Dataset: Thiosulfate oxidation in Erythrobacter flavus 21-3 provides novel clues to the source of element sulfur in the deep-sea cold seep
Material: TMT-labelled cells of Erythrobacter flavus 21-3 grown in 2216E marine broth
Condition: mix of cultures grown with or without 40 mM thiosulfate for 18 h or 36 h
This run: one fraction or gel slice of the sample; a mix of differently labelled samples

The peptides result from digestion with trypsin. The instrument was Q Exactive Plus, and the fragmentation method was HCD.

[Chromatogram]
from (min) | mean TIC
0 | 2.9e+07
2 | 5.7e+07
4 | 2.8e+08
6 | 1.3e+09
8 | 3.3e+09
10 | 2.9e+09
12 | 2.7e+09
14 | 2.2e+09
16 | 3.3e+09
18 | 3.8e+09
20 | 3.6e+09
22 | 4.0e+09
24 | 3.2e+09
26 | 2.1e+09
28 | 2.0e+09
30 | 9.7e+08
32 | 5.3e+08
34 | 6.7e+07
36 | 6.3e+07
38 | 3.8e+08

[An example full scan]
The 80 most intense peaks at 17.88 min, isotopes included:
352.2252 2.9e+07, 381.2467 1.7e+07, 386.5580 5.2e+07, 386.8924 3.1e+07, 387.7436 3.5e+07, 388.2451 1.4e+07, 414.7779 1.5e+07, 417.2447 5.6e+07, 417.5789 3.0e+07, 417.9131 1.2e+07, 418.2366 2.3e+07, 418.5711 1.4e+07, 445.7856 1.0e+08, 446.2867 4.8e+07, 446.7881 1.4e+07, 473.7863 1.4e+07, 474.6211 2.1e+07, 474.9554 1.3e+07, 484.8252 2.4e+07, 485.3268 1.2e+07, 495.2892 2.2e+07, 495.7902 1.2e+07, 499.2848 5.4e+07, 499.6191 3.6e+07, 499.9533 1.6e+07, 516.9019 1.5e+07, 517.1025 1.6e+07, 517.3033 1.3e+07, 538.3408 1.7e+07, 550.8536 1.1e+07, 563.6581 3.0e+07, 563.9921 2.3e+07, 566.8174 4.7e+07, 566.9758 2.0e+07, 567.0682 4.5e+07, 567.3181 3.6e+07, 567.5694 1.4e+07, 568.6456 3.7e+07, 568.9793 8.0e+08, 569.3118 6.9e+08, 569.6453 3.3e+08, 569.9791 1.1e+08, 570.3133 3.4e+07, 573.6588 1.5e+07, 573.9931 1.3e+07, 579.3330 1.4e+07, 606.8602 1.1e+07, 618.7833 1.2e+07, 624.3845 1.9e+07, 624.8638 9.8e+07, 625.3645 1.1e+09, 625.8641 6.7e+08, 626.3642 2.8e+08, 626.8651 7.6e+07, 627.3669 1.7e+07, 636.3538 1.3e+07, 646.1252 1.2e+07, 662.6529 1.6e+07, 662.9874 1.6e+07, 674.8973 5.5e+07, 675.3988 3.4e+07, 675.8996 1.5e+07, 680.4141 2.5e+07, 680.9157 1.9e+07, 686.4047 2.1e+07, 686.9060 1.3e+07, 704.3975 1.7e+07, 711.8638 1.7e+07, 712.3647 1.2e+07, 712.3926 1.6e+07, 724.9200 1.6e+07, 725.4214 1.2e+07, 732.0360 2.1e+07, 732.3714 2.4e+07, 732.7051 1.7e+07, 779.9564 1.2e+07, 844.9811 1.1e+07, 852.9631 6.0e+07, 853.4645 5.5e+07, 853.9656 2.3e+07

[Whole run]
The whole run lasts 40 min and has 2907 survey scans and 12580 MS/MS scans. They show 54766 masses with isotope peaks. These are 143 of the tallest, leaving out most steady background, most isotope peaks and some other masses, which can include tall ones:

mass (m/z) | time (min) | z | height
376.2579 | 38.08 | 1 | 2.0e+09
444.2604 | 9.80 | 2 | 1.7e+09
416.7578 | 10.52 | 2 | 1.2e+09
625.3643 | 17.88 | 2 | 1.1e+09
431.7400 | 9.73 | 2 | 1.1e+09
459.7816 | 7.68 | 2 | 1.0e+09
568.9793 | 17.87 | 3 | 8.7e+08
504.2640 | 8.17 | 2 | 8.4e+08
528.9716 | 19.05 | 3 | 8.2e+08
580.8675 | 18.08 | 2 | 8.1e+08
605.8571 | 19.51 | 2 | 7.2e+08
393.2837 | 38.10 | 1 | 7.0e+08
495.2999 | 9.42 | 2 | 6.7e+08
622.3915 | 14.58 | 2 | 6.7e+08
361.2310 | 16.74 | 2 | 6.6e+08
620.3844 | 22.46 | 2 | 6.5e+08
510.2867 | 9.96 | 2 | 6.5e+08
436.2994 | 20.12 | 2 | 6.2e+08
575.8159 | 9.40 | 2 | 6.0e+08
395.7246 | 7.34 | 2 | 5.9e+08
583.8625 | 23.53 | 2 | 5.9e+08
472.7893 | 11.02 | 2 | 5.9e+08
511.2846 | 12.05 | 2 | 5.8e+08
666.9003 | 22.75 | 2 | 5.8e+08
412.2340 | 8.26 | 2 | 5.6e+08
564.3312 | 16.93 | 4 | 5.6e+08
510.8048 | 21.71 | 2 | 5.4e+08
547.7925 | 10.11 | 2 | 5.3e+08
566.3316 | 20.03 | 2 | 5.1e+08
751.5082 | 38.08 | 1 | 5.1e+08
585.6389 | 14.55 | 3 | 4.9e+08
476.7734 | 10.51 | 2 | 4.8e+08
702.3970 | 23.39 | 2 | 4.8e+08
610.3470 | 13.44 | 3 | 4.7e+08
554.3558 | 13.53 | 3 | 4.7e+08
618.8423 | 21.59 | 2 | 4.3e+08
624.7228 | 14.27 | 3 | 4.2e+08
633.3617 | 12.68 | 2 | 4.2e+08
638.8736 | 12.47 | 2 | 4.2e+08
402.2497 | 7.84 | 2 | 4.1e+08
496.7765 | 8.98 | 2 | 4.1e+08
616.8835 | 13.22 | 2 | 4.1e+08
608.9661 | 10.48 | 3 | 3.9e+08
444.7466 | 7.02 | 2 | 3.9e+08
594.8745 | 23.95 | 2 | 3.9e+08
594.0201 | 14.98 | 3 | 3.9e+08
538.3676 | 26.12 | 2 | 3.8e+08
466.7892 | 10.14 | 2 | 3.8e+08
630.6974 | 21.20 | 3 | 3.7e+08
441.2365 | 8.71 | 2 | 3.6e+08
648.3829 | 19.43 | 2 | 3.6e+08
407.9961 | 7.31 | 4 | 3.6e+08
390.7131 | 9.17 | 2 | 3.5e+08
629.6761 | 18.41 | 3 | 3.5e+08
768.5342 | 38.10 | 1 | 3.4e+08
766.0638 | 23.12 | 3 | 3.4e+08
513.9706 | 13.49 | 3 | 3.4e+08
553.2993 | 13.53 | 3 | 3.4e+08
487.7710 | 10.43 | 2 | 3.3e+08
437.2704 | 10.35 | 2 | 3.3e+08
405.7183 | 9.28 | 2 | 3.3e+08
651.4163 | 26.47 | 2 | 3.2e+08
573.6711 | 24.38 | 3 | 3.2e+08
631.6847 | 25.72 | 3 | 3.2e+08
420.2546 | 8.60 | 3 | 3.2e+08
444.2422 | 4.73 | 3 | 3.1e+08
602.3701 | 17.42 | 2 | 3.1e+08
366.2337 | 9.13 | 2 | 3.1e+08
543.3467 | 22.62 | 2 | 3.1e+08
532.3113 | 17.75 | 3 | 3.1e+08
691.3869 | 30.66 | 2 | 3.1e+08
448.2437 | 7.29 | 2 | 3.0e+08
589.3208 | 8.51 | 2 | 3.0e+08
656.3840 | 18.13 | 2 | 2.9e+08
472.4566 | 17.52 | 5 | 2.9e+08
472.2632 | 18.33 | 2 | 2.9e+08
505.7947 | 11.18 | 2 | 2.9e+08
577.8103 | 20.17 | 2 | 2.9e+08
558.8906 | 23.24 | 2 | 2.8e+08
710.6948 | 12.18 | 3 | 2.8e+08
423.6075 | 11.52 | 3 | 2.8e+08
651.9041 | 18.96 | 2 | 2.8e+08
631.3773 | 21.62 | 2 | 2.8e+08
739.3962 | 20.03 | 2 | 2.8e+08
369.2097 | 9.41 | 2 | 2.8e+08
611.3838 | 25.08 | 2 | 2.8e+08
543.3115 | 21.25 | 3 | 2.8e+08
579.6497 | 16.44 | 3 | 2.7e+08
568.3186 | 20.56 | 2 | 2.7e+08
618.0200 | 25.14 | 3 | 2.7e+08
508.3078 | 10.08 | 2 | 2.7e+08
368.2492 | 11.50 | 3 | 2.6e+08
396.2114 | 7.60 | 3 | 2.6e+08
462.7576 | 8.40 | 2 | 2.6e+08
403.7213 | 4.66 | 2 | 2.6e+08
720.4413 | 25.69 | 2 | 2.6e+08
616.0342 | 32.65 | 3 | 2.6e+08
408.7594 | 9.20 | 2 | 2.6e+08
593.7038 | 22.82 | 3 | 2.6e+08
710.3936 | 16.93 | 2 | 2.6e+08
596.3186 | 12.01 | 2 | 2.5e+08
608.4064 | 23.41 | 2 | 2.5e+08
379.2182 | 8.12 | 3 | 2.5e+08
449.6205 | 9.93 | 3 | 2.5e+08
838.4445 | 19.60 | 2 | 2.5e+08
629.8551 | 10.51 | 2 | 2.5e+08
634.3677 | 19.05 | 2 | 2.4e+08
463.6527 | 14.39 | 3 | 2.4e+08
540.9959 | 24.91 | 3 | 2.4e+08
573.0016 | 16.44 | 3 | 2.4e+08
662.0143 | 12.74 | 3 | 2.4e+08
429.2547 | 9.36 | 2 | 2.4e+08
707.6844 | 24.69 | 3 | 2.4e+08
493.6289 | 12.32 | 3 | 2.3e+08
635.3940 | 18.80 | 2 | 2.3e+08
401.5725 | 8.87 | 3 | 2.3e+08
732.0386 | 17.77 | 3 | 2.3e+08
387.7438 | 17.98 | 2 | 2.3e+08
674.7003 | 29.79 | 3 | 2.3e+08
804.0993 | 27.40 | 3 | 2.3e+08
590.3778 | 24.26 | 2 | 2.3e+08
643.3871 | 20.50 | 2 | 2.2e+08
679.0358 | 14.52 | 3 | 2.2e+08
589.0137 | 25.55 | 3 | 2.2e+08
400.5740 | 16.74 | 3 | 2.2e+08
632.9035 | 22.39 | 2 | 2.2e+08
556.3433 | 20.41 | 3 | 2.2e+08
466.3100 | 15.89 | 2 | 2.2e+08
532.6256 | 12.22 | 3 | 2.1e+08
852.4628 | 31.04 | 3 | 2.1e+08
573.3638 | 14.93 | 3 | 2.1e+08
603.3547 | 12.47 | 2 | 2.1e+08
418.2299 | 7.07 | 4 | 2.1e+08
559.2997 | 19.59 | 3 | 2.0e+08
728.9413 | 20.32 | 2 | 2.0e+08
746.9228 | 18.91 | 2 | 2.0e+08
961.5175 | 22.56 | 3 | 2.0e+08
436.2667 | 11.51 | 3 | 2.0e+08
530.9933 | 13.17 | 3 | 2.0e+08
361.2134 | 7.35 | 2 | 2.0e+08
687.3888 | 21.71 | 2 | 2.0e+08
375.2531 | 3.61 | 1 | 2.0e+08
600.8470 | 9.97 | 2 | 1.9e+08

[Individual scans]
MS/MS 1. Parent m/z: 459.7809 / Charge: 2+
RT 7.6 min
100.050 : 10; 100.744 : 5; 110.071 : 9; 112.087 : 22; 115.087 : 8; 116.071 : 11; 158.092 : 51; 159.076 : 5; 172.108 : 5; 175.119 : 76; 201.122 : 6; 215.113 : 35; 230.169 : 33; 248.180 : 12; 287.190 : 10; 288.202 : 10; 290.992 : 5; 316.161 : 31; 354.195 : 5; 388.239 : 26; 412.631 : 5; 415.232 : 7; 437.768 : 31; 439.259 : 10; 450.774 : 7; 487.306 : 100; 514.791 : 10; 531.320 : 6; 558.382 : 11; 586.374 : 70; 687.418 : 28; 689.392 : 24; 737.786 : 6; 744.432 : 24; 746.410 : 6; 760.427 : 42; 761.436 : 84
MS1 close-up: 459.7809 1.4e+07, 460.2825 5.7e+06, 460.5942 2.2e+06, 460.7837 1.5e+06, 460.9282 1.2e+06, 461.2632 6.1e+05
Marked peaks:
imm. R-NH3	112.09
y1-NH3	158.09
internal TG	159.08
y1	175.12
internal TV	201.12
y2-NH3	215.11
whole tag	230.17
b1	287.19
y3-NH3	316.16
b2	388.24
y4-NH3	415.23
parent-H2O++	450.77
b3	487.31
y5	531.32
a4	558.38
b4	586.37
b5	687.42
b6	744.43
Shortlist:
* (tmt)-GTVVTGR (99%)

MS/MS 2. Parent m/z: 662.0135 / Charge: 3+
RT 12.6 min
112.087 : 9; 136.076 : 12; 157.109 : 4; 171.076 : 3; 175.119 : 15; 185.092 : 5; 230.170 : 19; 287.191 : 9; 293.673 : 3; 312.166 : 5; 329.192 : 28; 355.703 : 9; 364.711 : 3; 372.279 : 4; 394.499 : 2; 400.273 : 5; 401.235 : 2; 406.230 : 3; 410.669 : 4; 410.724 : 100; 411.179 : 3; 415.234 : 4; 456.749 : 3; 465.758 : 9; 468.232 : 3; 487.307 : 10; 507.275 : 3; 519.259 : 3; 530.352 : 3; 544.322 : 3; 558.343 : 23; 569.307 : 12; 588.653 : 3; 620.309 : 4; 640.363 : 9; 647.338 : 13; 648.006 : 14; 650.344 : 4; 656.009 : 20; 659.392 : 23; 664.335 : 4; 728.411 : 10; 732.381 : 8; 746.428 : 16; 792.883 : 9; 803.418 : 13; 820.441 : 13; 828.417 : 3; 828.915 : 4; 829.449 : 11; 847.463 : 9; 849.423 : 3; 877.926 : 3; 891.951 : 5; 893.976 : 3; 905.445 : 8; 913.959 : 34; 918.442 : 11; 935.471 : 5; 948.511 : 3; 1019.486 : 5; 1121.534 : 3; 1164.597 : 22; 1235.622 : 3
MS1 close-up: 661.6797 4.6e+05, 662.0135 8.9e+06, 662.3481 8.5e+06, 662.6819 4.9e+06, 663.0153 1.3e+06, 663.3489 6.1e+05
Marked peaks:
imm. R-NH3	112.09
imm. Y	136.08
y1-H2O	157.11
y1	175.12
whole tag	230.17
b1	287.19
y5++	293.67
y3-NH3	312.17
y3	329.19
a2	372.28
b2	400.27
y7++	410.72
y8++	468.23
b3	487.31
b4	558.34
y5-NH3	569.31
parent-H2O+++	656.01
b5	659.39
b6-H2O	728.41
y6-NH3	732.38
b6	746.43
y15++	792.88
y7-NH3	803.42
y7	820.44
b14++	828.42
b14++ 13C	828.92
b7-H2O	829.45
b7	847.46
y16++	849.42
b16++	905.45
y8-NH3	918.44
y8	935.47
b8	948.51
y9-NH3	1019.49
b10	1164.60
b11	1235.62
Shortlist:
* (tmt)-GLSATSTTTDAYTRPGR (99%)

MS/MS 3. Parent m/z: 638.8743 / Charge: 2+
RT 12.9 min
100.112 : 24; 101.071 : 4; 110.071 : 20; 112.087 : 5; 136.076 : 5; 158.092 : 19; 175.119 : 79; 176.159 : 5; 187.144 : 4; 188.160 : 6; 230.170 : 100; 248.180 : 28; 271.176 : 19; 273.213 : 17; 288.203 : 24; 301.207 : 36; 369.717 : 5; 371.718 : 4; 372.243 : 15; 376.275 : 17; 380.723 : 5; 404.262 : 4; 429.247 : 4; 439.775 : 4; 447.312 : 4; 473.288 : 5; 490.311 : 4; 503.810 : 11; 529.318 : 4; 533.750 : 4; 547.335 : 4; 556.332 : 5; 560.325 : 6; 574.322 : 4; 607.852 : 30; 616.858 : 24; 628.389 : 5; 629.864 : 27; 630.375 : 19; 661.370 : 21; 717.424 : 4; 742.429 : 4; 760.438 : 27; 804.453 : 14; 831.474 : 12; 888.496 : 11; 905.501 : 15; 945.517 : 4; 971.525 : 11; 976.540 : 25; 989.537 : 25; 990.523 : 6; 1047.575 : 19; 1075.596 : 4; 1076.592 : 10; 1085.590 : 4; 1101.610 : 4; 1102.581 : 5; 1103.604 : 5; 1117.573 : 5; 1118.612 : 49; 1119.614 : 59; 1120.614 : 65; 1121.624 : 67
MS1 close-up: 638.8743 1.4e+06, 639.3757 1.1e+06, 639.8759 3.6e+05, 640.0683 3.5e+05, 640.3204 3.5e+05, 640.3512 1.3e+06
Marked peaks:
imm. R-NH3	112.09
y1-NH3	158.09
y1	175.12
whole tag	230.17
y2-NH3	271.18
a1	273.21
y2	288.20
b1	301.21
b2	372.24
y4-NH3	429.25
b3	473.29
b4	560.33
parent-H2O++	629.86
b5	661.37
y7	717.42
b6-H2O	742.43
b6	760.44
y8	804.45
b7	831.47
b8	888.50
y9	905.50
b9-H2O	971.53
y10	976.54
b9	989.54
Shortlist:
* (tmt)-AATSTVAGTIR (99%)

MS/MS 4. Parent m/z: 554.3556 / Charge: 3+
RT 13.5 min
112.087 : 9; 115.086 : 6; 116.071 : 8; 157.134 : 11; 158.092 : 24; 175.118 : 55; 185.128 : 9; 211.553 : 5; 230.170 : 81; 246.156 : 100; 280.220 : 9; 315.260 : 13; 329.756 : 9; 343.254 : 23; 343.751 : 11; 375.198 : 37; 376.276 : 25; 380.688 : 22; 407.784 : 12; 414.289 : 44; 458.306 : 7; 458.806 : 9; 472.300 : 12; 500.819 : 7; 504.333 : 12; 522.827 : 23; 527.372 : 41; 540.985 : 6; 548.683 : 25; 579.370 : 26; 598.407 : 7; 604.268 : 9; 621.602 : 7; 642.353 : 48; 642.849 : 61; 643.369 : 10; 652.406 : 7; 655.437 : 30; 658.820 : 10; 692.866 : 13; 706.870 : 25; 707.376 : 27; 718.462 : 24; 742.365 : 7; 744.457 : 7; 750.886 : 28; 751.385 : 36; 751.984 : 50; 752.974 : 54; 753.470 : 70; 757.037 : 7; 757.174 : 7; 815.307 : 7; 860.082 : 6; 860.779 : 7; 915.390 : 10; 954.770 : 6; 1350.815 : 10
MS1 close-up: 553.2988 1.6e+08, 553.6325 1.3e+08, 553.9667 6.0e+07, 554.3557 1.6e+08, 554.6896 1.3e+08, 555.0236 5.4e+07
Marked peaks:
whole tag	230.17
b2++	343.75
y1	376.28
b3++	407.78
b4++	472.30
y2	504.33
b5++	522.83
parent-NH3+++	548.68
b6++	579.37
y4	718.46
Shortlist:
* (tmt)-K(tmt)VQETLQK(tmt) (90%)
Further peaks fit a co-eluting peptide: (tmt)-LALAGAGDRNDEAR (3+, m/z 553.30): y1 175.12, y2 246.16, y3 375.20, b2 414.29, b3 527.37, b4 598.41, y5 604.27, b5 655.44

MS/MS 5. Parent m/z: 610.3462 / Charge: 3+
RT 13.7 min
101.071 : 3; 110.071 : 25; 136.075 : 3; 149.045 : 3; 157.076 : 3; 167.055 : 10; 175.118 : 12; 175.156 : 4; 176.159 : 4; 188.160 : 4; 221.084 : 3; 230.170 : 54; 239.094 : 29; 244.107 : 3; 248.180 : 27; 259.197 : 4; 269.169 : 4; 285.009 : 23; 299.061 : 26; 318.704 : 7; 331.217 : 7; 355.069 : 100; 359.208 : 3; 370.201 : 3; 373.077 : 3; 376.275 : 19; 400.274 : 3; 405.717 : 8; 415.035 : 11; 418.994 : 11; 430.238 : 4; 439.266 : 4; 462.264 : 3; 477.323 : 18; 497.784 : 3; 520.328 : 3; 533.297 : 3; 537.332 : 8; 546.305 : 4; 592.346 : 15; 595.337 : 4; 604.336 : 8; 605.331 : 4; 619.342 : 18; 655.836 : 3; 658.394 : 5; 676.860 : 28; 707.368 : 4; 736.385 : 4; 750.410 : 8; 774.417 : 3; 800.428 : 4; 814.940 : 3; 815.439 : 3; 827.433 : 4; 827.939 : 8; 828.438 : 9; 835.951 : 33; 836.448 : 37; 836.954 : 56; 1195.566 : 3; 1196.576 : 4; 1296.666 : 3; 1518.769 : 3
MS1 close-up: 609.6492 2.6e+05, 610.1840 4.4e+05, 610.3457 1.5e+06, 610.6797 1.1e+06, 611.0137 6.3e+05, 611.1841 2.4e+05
Marked peaks:
whole tag	230.17
b1	331.22
y1	376.28
y2	477.32
y3	592.35
parent-H2O+++	604.34
b7++	619.34
b8++	676.86
y4	707.37
Shortlist:
* (tmt)-TTGK(tmt)FEDDTK(tmt) (98%)

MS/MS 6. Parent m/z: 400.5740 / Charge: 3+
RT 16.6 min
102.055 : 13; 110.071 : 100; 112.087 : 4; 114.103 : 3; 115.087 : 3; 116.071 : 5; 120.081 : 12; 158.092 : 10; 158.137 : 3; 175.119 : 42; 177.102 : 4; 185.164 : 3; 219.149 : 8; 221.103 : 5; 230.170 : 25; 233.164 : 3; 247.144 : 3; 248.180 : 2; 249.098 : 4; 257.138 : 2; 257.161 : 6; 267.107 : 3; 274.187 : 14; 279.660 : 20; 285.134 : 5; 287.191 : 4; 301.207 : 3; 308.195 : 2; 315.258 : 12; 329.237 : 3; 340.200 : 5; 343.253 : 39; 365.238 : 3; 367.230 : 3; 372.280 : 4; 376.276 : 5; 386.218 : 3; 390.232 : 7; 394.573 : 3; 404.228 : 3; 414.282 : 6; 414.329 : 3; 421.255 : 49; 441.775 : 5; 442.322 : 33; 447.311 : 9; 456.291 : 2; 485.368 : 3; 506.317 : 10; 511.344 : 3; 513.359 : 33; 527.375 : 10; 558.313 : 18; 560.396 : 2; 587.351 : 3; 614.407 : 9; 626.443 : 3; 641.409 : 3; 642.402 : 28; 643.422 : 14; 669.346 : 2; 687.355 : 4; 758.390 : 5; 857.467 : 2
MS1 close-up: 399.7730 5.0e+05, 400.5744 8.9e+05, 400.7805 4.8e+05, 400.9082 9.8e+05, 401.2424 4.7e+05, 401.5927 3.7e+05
Marked peaks:
imm. E	102.06
imm. H	110.07
imm. R-NH3	112.09
imm. F	120.08
y1-NH3	158.09
y1	175.12
internal FV-CO	219.15
whole tag	230.17
internal FV	247.14
internal EH-H2O	249.10
internal HF-CO	257.14
y2-NH3	257.16
internal EH	267.11
y2	274.19
y4++	279.66
internal HF	285.13
a1	315.26
b1	343.25
b5++	390.23
parent-H2O+++	394.57
y3-NH3	404.23
a2	414.33
y3	421.26
b2	442.32
a3	485.37
b3	513.36
y4	558.31
a4	614.41
b4	642.40
y5-H2O	669.35
y5	687.36
y6	758.39
y7	857.47
Shortlist:
* (tmt)-LVAEHFVR (99%)

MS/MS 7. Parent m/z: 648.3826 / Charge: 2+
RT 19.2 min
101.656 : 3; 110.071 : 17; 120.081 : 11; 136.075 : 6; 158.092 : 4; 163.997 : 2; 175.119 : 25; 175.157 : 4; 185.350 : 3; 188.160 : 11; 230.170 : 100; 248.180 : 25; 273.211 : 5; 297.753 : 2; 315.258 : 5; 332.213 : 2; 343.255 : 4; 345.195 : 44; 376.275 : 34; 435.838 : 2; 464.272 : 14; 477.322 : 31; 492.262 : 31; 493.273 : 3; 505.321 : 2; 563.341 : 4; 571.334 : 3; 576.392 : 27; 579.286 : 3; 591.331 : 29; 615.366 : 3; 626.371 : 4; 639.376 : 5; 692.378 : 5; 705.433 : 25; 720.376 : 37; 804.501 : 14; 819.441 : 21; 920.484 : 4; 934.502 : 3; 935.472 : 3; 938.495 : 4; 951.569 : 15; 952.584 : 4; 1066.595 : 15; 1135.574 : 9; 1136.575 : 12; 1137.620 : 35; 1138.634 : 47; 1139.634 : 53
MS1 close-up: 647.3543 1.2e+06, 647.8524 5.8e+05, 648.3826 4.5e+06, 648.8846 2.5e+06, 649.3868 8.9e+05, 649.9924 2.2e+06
Marked peaks:
imm. F	120.08
whole tag	230.17
b1	345.20
y1	376.28
a2	464.27
y2	477.32
b2	492.26
a3	563.34
y3	576.39
b3	591.33
parent-H2O++	639.38
a4	692.38
y4	705.43
b4	720.38
y5	804.50
b5	819.44
b6	920.48
y6	951.57
Shortlist:
* (tmt)-DFVEVTK(tmt) (99%)

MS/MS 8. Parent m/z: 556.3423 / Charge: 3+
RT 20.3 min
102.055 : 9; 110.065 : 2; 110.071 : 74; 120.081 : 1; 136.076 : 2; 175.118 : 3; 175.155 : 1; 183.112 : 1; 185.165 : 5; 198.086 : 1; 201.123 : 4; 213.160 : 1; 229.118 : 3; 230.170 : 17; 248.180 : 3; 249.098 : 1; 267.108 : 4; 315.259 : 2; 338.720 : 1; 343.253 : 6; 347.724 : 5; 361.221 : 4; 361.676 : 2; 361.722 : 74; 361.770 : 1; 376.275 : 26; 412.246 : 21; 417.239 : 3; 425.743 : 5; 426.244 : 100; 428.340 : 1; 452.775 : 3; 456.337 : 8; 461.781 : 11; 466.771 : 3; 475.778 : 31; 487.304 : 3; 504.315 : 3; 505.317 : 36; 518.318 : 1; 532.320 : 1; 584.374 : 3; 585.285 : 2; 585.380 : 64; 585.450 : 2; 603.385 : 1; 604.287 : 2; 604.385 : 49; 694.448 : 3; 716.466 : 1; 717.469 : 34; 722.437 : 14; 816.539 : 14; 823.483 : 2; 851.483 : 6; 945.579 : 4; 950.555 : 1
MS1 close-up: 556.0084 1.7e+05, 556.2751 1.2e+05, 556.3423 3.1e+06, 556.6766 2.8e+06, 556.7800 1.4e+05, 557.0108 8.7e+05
Marked peaks:
imm. E	102.06
imm. H	110.07
internal VI-CO	185.17
internal EV-CO	201.12
internal VI	213.16
internal EV	229.12
whole tag	230.17
internal EH-H2O	249.10
internal EH	267.11
a1	315.26
b1	343.25
b4++	361.72
y1	376.28
b5-H2O++	417.24
b5++	426.24
a2	428.34
b2	456.34
b6-H2O++	466.77
b6++	475.78
y2-H2O	487.30
y2	505.32
b7++	532.32
b3	585.38
y3	604.39
y4	717.47
b4	722.44
y5	816.54
a5	823.48
b5	851.48
y6	945.58
b6	950.56
Shortlist:
* (tmt)-LLEHEVIVEK(tmt) (99%)

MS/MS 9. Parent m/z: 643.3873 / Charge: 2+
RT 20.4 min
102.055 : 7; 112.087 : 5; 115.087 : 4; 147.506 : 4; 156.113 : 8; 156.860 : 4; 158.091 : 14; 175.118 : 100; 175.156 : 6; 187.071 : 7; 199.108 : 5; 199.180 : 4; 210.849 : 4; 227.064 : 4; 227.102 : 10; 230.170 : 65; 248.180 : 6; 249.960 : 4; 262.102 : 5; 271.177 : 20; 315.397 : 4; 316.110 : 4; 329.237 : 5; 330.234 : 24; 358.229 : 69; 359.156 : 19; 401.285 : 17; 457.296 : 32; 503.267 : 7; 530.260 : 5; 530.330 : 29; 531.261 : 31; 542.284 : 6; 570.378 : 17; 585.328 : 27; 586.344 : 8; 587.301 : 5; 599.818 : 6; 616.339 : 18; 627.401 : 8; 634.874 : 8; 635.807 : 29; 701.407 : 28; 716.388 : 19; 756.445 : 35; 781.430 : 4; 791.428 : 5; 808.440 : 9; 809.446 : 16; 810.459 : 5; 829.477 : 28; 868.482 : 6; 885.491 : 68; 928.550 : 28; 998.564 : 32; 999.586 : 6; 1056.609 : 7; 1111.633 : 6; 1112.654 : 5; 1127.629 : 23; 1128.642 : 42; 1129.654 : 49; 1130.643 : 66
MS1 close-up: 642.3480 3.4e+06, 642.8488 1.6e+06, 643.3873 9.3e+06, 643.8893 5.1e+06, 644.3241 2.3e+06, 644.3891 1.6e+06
Marked peaks:
imm. E	102.06
imm. R-NH3	112.09
y1-NH3	158.09
y1	175.12
internal GE	187.07
whole tag	230.17
y2-NH3	271.18
a1	330.23
b1	358.23
y3	401.29
b2	457.30
y4	530.33
b3	570.38
b4	627.40
parent-NH3++	634.87
y6	716.39
b5	756.45
y7	829.48
b6	885.49
y8	928.55
b7	998.56
Shortlist:
* (tmt)-QVLGEEIIR (75%)
* (tmt)-QVIGEELLR (25%)

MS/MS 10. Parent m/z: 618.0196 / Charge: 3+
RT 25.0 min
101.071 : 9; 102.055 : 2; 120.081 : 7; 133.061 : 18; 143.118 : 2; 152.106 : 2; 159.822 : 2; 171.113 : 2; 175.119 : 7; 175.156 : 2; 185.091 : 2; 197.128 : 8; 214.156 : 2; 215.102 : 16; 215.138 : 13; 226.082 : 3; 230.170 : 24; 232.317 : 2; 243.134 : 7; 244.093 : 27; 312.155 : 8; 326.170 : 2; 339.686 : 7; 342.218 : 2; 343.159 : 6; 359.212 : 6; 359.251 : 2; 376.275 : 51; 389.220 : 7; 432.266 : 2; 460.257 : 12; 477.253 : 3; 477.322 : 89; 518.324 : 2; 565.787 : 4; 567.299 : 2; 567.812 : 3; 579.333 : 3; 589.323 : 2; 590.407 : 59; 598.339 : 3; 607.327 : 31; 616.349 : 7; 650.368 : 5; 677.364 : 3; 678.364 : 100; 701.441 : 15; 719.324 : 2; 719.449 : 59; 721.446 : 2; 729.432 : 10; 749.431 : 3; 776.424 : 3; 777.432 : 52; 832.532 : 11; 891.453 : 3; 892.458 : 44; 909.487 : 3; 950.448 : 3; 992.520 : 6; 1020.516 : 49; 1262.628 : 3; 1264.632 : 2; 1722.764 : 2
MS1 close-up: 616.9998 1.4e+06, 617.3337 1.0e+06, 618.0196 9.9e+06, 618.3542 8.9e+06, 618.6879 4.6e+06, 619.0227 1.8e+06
Marked peaks:
imm. Q	101.07
imm. E	102.06
imm. F	120.08
internal AV-CO	143.12
internal AV	171.11
internal IT-H2O	197.13
internal VD	215.10
internal IT	215.14
whole tag	230.17
internal IE	243.13
internal DQ	244.09
internal VDQ	343.16
b1	359.21
y1-NH3	359.25
y1	376.28
a2	432.27
b2	460.26
y2	477.32
a3	579.33
b3-H2O	589.32
y3	590.41
b3	607.33
a4	650.37
b4	678.36
y4-H2O	701.44
y4	719.45
b5	777.43
y5	832.53
b6	892.46
a7	992.52
b7	1020.52
Shortlist:
* (tmt)-ETFAVDQIEITK(tmt) (99%)

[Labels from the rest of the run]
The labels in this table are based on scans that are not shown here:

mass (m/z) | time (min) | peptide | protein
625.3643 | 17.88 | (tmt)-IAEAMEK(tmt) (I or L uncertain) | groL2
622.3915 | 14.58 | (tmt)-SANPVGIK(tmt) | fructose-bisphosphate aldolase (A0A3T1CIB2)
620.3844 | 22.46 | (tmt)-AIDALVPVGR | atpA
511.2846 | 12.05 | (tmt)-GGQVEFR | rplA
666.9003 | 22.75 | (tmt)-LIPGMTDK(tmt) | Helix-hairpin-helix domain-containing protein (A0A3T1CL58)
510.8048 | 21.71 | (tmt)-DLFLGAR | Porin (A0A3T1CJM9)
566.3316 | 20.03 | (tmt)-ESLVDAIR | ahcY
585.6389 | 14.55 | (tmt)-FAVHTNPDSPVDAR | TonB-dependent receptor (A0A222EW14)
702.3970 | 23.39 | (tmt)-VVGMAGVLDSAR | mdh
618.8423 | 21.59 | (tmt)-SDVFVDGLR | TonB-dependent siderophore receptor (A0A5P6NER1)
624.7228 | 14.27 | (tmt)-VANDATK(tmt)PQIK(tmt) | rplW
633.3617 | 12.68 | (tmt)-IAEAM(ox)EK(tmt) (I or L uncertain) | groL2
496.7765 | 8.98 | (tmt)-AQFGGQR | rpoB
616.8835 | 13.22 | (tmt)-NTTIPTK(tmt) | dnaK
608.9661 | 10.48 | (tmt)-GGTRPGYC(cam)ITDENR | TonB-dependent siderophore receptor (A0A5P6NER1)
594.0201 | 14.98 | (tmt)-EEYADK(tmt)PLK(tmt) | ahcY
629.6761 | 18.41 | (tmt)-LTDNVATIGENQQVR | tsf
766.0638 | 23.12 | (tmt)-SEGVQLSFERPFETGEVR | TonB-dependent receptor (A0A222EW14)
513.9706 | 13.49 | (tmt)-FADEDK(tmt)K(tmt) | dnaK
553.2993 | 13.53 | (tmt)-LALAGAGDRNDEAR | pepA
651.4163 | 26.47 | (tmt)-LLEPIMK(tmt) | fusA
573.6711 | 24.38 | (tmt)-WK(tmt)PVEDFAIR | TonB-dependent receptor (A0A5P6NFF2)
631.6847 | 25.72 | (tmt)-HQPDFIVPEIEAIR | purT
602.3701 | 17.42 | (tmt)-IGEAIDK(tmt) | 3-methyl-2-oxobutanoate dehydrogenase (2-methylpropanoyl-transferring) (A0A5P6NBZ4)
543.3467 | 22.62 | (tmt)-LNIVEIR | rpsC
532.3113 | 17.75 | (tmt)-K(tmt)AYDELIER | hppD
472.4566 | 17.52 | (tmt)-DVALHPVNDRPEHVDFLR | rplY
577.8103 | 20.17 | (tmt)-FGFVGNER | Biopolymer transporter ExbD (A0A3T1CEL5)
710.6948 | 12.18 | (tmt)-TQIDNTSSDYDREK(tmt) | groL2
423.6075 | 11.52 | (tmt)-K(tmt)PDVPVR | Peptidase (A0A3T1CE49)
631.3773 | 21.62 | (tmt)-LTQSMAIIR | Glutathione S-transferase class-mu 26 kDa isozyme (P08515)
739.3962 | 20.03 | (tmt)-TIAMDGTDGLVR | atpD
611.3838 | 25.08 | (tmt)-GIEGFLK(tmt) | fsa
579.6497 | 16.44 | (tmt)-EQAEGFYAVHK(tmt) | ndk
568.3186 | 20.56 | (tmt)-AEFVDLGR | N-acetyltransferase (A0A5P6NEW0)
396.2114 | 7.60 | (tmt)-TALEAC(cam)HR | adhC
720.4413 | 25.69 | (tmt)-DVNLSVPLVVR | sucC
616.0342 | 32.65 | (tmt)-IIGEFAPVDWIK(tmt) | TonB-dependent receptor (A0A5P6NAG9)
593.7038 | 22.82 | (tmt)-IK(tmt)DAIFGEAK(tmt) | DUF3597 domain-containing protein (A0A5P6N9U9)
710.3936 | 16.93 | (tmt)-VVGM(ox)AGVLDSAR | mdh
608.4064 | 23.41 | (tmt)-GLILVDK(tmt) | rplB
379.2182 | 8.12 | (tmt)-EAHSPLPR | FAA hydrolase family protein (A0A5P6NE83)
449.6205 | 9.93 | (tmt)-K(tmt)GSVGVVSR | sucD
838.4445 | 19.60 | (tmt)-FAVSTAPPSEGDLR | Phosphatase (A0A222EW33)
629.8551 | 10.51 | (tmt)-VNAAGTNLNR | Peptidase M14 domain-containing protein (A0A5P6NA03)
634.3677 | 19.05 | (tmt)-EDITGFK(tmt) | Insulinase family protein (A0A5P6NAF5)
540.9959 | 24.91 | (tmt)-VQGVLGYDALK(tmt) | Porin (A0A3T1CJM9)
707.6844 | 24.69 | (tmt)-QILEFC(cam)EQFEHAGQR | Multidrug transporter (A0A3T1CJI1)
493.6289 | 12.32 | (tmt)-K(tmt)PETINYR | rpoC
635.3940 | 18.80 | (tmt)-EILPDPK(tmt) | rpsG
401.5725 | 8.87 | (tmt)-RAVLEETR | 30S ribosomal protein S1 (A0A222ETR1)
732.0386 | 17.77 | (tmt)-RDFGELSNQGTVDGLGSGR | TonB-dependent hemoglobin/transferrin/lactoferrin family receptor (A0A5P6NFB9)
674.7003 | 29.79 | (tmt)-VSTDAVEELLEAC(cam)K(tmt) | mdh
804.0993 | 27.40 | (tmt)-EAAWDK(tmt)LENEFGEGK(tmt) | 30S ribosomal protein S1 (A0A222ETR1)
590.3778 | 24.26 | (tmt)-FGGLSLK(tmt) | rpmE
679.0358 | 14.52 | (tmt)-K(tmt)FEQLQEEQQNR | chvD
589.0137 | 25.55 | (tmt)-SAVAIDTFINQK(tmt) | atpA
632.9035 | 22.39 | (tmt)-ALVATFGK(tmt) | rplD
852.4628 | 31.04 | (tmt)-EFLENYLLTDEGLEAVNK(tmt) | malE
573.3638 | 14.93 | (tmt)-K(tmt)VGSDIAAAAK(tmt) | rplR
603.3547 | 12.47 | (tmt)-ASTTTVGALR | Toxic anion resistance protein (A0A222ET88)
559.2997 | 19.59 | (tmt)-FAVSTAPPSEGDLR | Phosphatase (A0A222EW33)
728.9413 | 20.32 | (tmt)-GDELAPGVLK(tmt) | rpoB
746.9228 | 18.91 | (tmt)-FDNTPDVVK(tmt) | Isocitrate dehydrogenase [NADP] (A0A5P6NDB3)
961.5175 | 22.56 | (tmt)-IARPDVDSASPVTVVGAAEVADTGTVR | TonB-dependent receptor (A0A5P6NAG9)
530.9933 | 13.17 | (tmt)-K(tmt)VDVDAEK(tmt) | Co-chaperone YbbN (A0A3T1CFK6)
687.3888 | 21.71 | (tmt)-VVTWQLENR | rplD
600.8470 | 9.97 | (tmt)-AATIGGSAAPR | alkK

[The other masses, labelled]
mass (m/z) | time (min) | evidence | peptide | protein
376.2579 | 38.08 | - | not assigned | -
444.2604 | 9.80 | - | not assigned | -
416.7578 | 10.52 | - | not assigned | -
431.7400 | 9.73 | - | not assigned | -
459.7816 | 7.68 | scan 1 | (tmt)-GTVVTGR | tuf
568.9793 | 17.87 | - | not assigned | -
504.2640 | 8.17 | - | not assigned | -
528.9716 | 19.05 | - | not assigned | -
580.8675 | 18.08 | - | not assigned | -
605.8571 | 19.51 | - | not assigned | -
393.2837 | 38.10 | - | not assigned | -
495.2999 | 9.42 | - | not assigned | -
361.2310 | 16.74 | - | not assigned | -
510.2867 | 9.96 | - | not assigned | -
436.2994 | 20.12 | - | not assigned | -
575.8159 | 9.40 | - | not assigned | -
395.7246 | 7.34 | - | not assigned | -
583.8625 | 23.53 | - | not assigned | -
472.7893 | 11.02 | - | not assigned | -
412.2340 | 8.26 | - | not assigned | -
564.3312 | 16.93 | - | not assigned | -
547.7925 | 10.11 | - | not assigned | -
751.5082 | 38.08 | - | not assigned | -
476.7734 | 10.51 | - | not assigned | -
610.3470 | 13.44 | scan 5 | (tmt)-TTGK(tmt)FEDDTK(tmt) | atpA
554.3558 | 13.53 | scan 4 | (tmt)-K(tmt)VQETLQK(tmt) | atpD
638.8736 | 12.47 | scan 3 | (tmt)-AATSTVAGTIR | Insulinase family protein (A0A5P6NAF5)
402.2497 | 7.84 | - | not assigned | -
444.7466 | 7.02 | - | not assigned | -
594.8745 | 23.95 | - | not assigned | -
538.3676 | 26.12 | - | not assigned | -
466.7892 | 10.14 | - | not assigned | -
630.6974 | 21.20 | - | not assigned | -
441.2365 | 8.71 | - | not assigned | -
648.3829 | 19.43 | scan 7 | (tmt)-DFVEVTK(tmt) | fsa
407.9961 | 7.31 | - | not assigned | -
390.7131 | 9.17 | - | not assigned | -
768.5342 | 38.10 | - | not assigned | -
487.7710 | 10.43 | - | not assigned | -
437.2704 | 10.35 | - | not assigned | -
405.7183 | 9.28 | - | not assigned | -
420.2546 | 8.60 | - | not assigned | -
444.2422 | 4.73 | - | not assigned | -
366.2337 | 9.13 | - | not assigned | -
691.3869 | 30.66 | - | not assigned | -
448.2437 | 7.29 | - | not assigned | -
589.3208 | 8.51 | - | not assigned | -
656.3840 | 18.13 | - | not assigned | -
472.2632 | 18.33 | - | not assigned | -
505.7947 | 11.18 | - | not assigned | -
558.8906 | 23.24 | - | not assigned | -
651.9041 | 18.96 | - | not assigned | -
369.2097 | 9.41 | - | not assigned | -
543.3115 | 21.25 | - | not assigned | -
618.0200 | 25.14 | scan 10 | (tmt)-ETFAVDQIEITK(tmt) | TonB-dependent siderophore receptor (A0A5P6NER1)
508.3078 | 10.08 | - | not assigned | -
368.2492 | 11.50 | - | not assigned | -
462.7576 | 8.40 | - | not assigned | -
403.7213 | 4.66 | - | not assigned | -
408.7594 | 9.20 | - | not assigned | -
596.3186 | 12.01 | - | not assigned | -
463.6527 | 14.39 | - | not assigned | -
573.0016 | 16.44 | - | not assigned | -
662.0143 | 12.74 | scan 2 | (tmt)-GLSATSTTTDAYTRPGR | TonB-dependent hemoglobin/transferrin/lactoferrin family receptor (A0A5P6NFB9)
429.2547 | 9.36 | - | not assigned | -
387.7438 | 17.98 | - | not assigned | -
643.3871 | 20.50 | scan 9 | (tmt)-QVLGEEIIR (I or L uncertain) | TonB-dependent receptor (A0A5P6NEP1)
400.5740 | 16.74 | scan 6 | (tmt)-LVAEHFVR | Saccharopine dehydrogenase (A0A222EXX1)
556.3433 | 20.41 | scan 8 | (tmt)-LLEHEVIVEK(tmt) | infB
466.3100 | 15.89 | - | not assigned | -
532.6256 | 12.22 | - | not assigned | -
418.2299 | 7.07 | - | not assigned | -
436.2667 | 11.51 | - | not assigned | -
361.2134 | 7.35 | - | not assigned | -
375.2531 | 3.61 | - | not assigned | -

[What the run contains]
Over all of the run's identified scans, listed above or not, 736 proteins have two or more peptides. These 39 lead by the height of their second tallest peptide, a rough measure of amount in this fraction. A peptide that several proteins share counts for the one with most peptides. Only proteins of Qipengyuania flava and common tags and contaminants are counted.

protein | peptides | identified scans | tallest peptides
Elongation factor Tu (tuf, A0A222ET68, Qipengyuania flava) | 17 | 71 | 1.0e+09 9.6e+08 1.0e+08
ATP synthase subunit alpha (atpA, A0A222ESU1, Qipengyuania flava) | 11 | 25 | 6.5e+08 4.7e+08 2.2e+08
TonB-dependent siderophore receptor (D0Y83_15210, A0A5P6NER1, Qipengyuania flava) | 15 | 27 | 4.3e+08 3.9e+08 2.7e+08
Adenosylhomocysteinase (ahcY, A0A3T1CI83, Qipengyuania flava) | 9 | 15 | 5.1e+08 3.9e+08 7.5e+07
TonB-dependent receptor (D0Y83_08845, A0A222EW14, Qipengyuania flava) | 12 | 21 | 4.9e+08 3.4e+08 1.7e+07
Chaperone protein DnaK (dnaK, A0A222EV40, Qipengyuania flava) | 13 | 20 | 4.1e+08 3.4e+08 1.1e+08
Chaperonin GroEL (groL2, A0A3T1CE91, Qipengyuania flava) | 13 | 22 | 1.1e+09 2.8e+08 1.7e+07
ATP synthase subunit beta (atpD, A0A3T1CKB5, Qipengyuania flava) | 6 | 19 | 4.7e+08 2.8e+08 2.1e+07
Probable transaldolase (fsa, A0A5P6NDR4, Qipengyuania flava) | 7 | 17 | 3.6e+08 2.8e+08 6.9e+07
Insulinase family protein (D0Y83_06820, A0A5P6NAF5, Qipengyuania flava) | 13 | 23 | 4.2e+08 2.4e+08 1.4e+08
Porin (EKJ_20530, A0A3T1CJM9, Qipengyuania flava) | 2 | 4 | 5.4e+08 2.4e+08
TonB-dependent hemoglobin/transferrin/lactoferrin family receptor (D0Y83_06255, A0A5P6NFB9, Qipengyuania flava) | 8 | 16 | 2.4e+08 2.3e+08 1.7e+08
Malate dehydrogenase (mdh, A0A222ETL9, Qipengyuania flava) | 6 | 10 | 4.8e+08 2.3e+08 1.6e+07
30S ribosomal protein S1 (D0Y83_12225, A0A222ETR1, Qipengyuania flava) | 5 | 8 | 2.3e+08 2.3e+08 2.3e+06
TonB-dependent receptor (D0Y83_06860, A0A5P6NAG9, Qipengyuania flava) | 8 | 33 | 2.6e+08 2.0e+08 7.6e+06
DNA-directed RNA polymerase subunit beta (rpoB, A0A5P6N7W0, Qipengyuania flava) | 19 | 29 | 4.1e+08 2.0e+08 1.4e+08
Large ribosomal subunit protein uL4 (rplD, A0A222ETN7, Qipengyuania flava) | 4 | 10 | 2.2e+08 2.0e+08 1.3e+08
DNA-directed RNA polymerase subunit beta' (rpoC, A0A3T1CE65, Qipengyuania flava) | 17 | 32 | 2.3e+08 1.7e+08 5.3e+07
TonB-dependent receptor (D0Y83_15580, A0A5P6NEP1, Qipengyuania flava) | 4 | 6 | 2.2e+08 1.6e+08 8.1e+06
Probable cytosol aminopeptidase (pepA, A0A5P6NDS8, Qipengyuania flava) | 7 | 15 | 3.4e+08 1.5e+08 5.8e+07
Isocitrate dehydrogenase [NADP] (D0Y83_12510, A0A5P6NDB3, Qipengyuania flava) | 7 | 12 | 2.0e+08 1.5e+08 5.2e+07
3-methyl-2-oxobutanoate dehydrogenase (2-methylpropanoyl-transferring) (D0Y83_09780, A0A5P6NBZ4, Qipengyuania flava) | 5 | 9 | 3.1e+08 1.5e+08 1.0e+07
Electron transfer flavoprotein subunit beta (D0Y83_02625, A0A222ER76, Qipengyuania flava) | 4 | 12 | 1.7e+08 1.4e+08 9.8e+07
TonB-dependent receptor (D0Y83_00290, A0A5P6N7C1, Qipengyuania flava) | 16 | 35 | 1.9e+08 1.3e+08 7.3e+07
Energy-dependent translational throttle protein EttA (chvD, A0A222EZG8, Qipengyuania flava) | 7 | 14 | 2.2e+08 1.3e+08 2.3e+07
TonB-dependent receptor (D0Y83_13910, A0A5P6NDV0, Qipengyuania flava) | 5 | 11 | 1.4e+08 1.3e+08 4.9e+07
Inorganic pyrophosphatase (ppa, A0A222ESJ2, Qipengyuania flava) | 3 | 8 | 1.8e+08 1.3e+08 2.0e+06
Protein translocase subunit SecA (secA, A0A5P6NC11, Qipengyuania flava) | 14 | 21 | 1.5e+08 1.1e+08 5.0e+07
fructose-bisphosphate aldolase (EKJ_15590, A0A3T1CIB2, Qipengyuania flava) | 8 | 18 | 6.7e+08 1.1e+08 2.7e+07
Elongation factor G (fusA, A0A3T1CK08, Qipengyuania flava) | 8 | 15 | 3.2e+08 1.1e+08 1.7e+07
Translation initiation factor IF-2 (infB, A0A5P6NE45, Qipengyuania flava) | 6 | 10 | 2.2e+08 1.1e+08 4.3e+07
Transcription termination factor Rho (rho, A0A222ES35, Qipengyuania flava) | 6 | 10 | 1.8e+08 1.1e+08 2.4e+07
MBL fold metallo-hydrolase (D0Y83_08980, A0A222EUX0, Qipengyuania flava) | 5 | 6 | 1.2e+08 1.1e+08 9.3e+07
2,3,4,5-tetrahydropyridine-2,6-dicarboxylate N-succinyltransferase (dapD, A0A3T1CE20, Qipengyuania flava) | 3 | 5 | 1.2e+08 1.1e+08 3.1e+07
Chaperone protein ClpB (clpB, A0A5P6NAN9, Qipengyuania flava) | 12 | 17 | 1.1e+08 1.0e+08 5.7e+07
Dihydrolipoamide acetyltransferase component of pyruvate dehydrogenase complex (D0Y83_09785, A0A5P6NBX3, Qipengyuania flava) | 8 | 16 | 1.0e+08 1.0e+08 9.8e+07
AMP-dependent synthetase (EKJ_04070, A0A3T1CF03, Qipengyuania flava) | 5 | 8 | 1.6e+08 1.0e+08 2.4e+07
glutaryl-CoA dehydrogenase (ETF) (D0Y83_14035, A0A5P6NI40, Qipengyuania flava) | 5 | 8 | 1.4e+08 1.0e+08 3.7e+06
Peptidylprolyl isomerase (D0Y83_13805, A0A5P6NE42, Qipengyuania flava) | 4 | 7 | 1.1e+08 1.0e+08 1.4e+07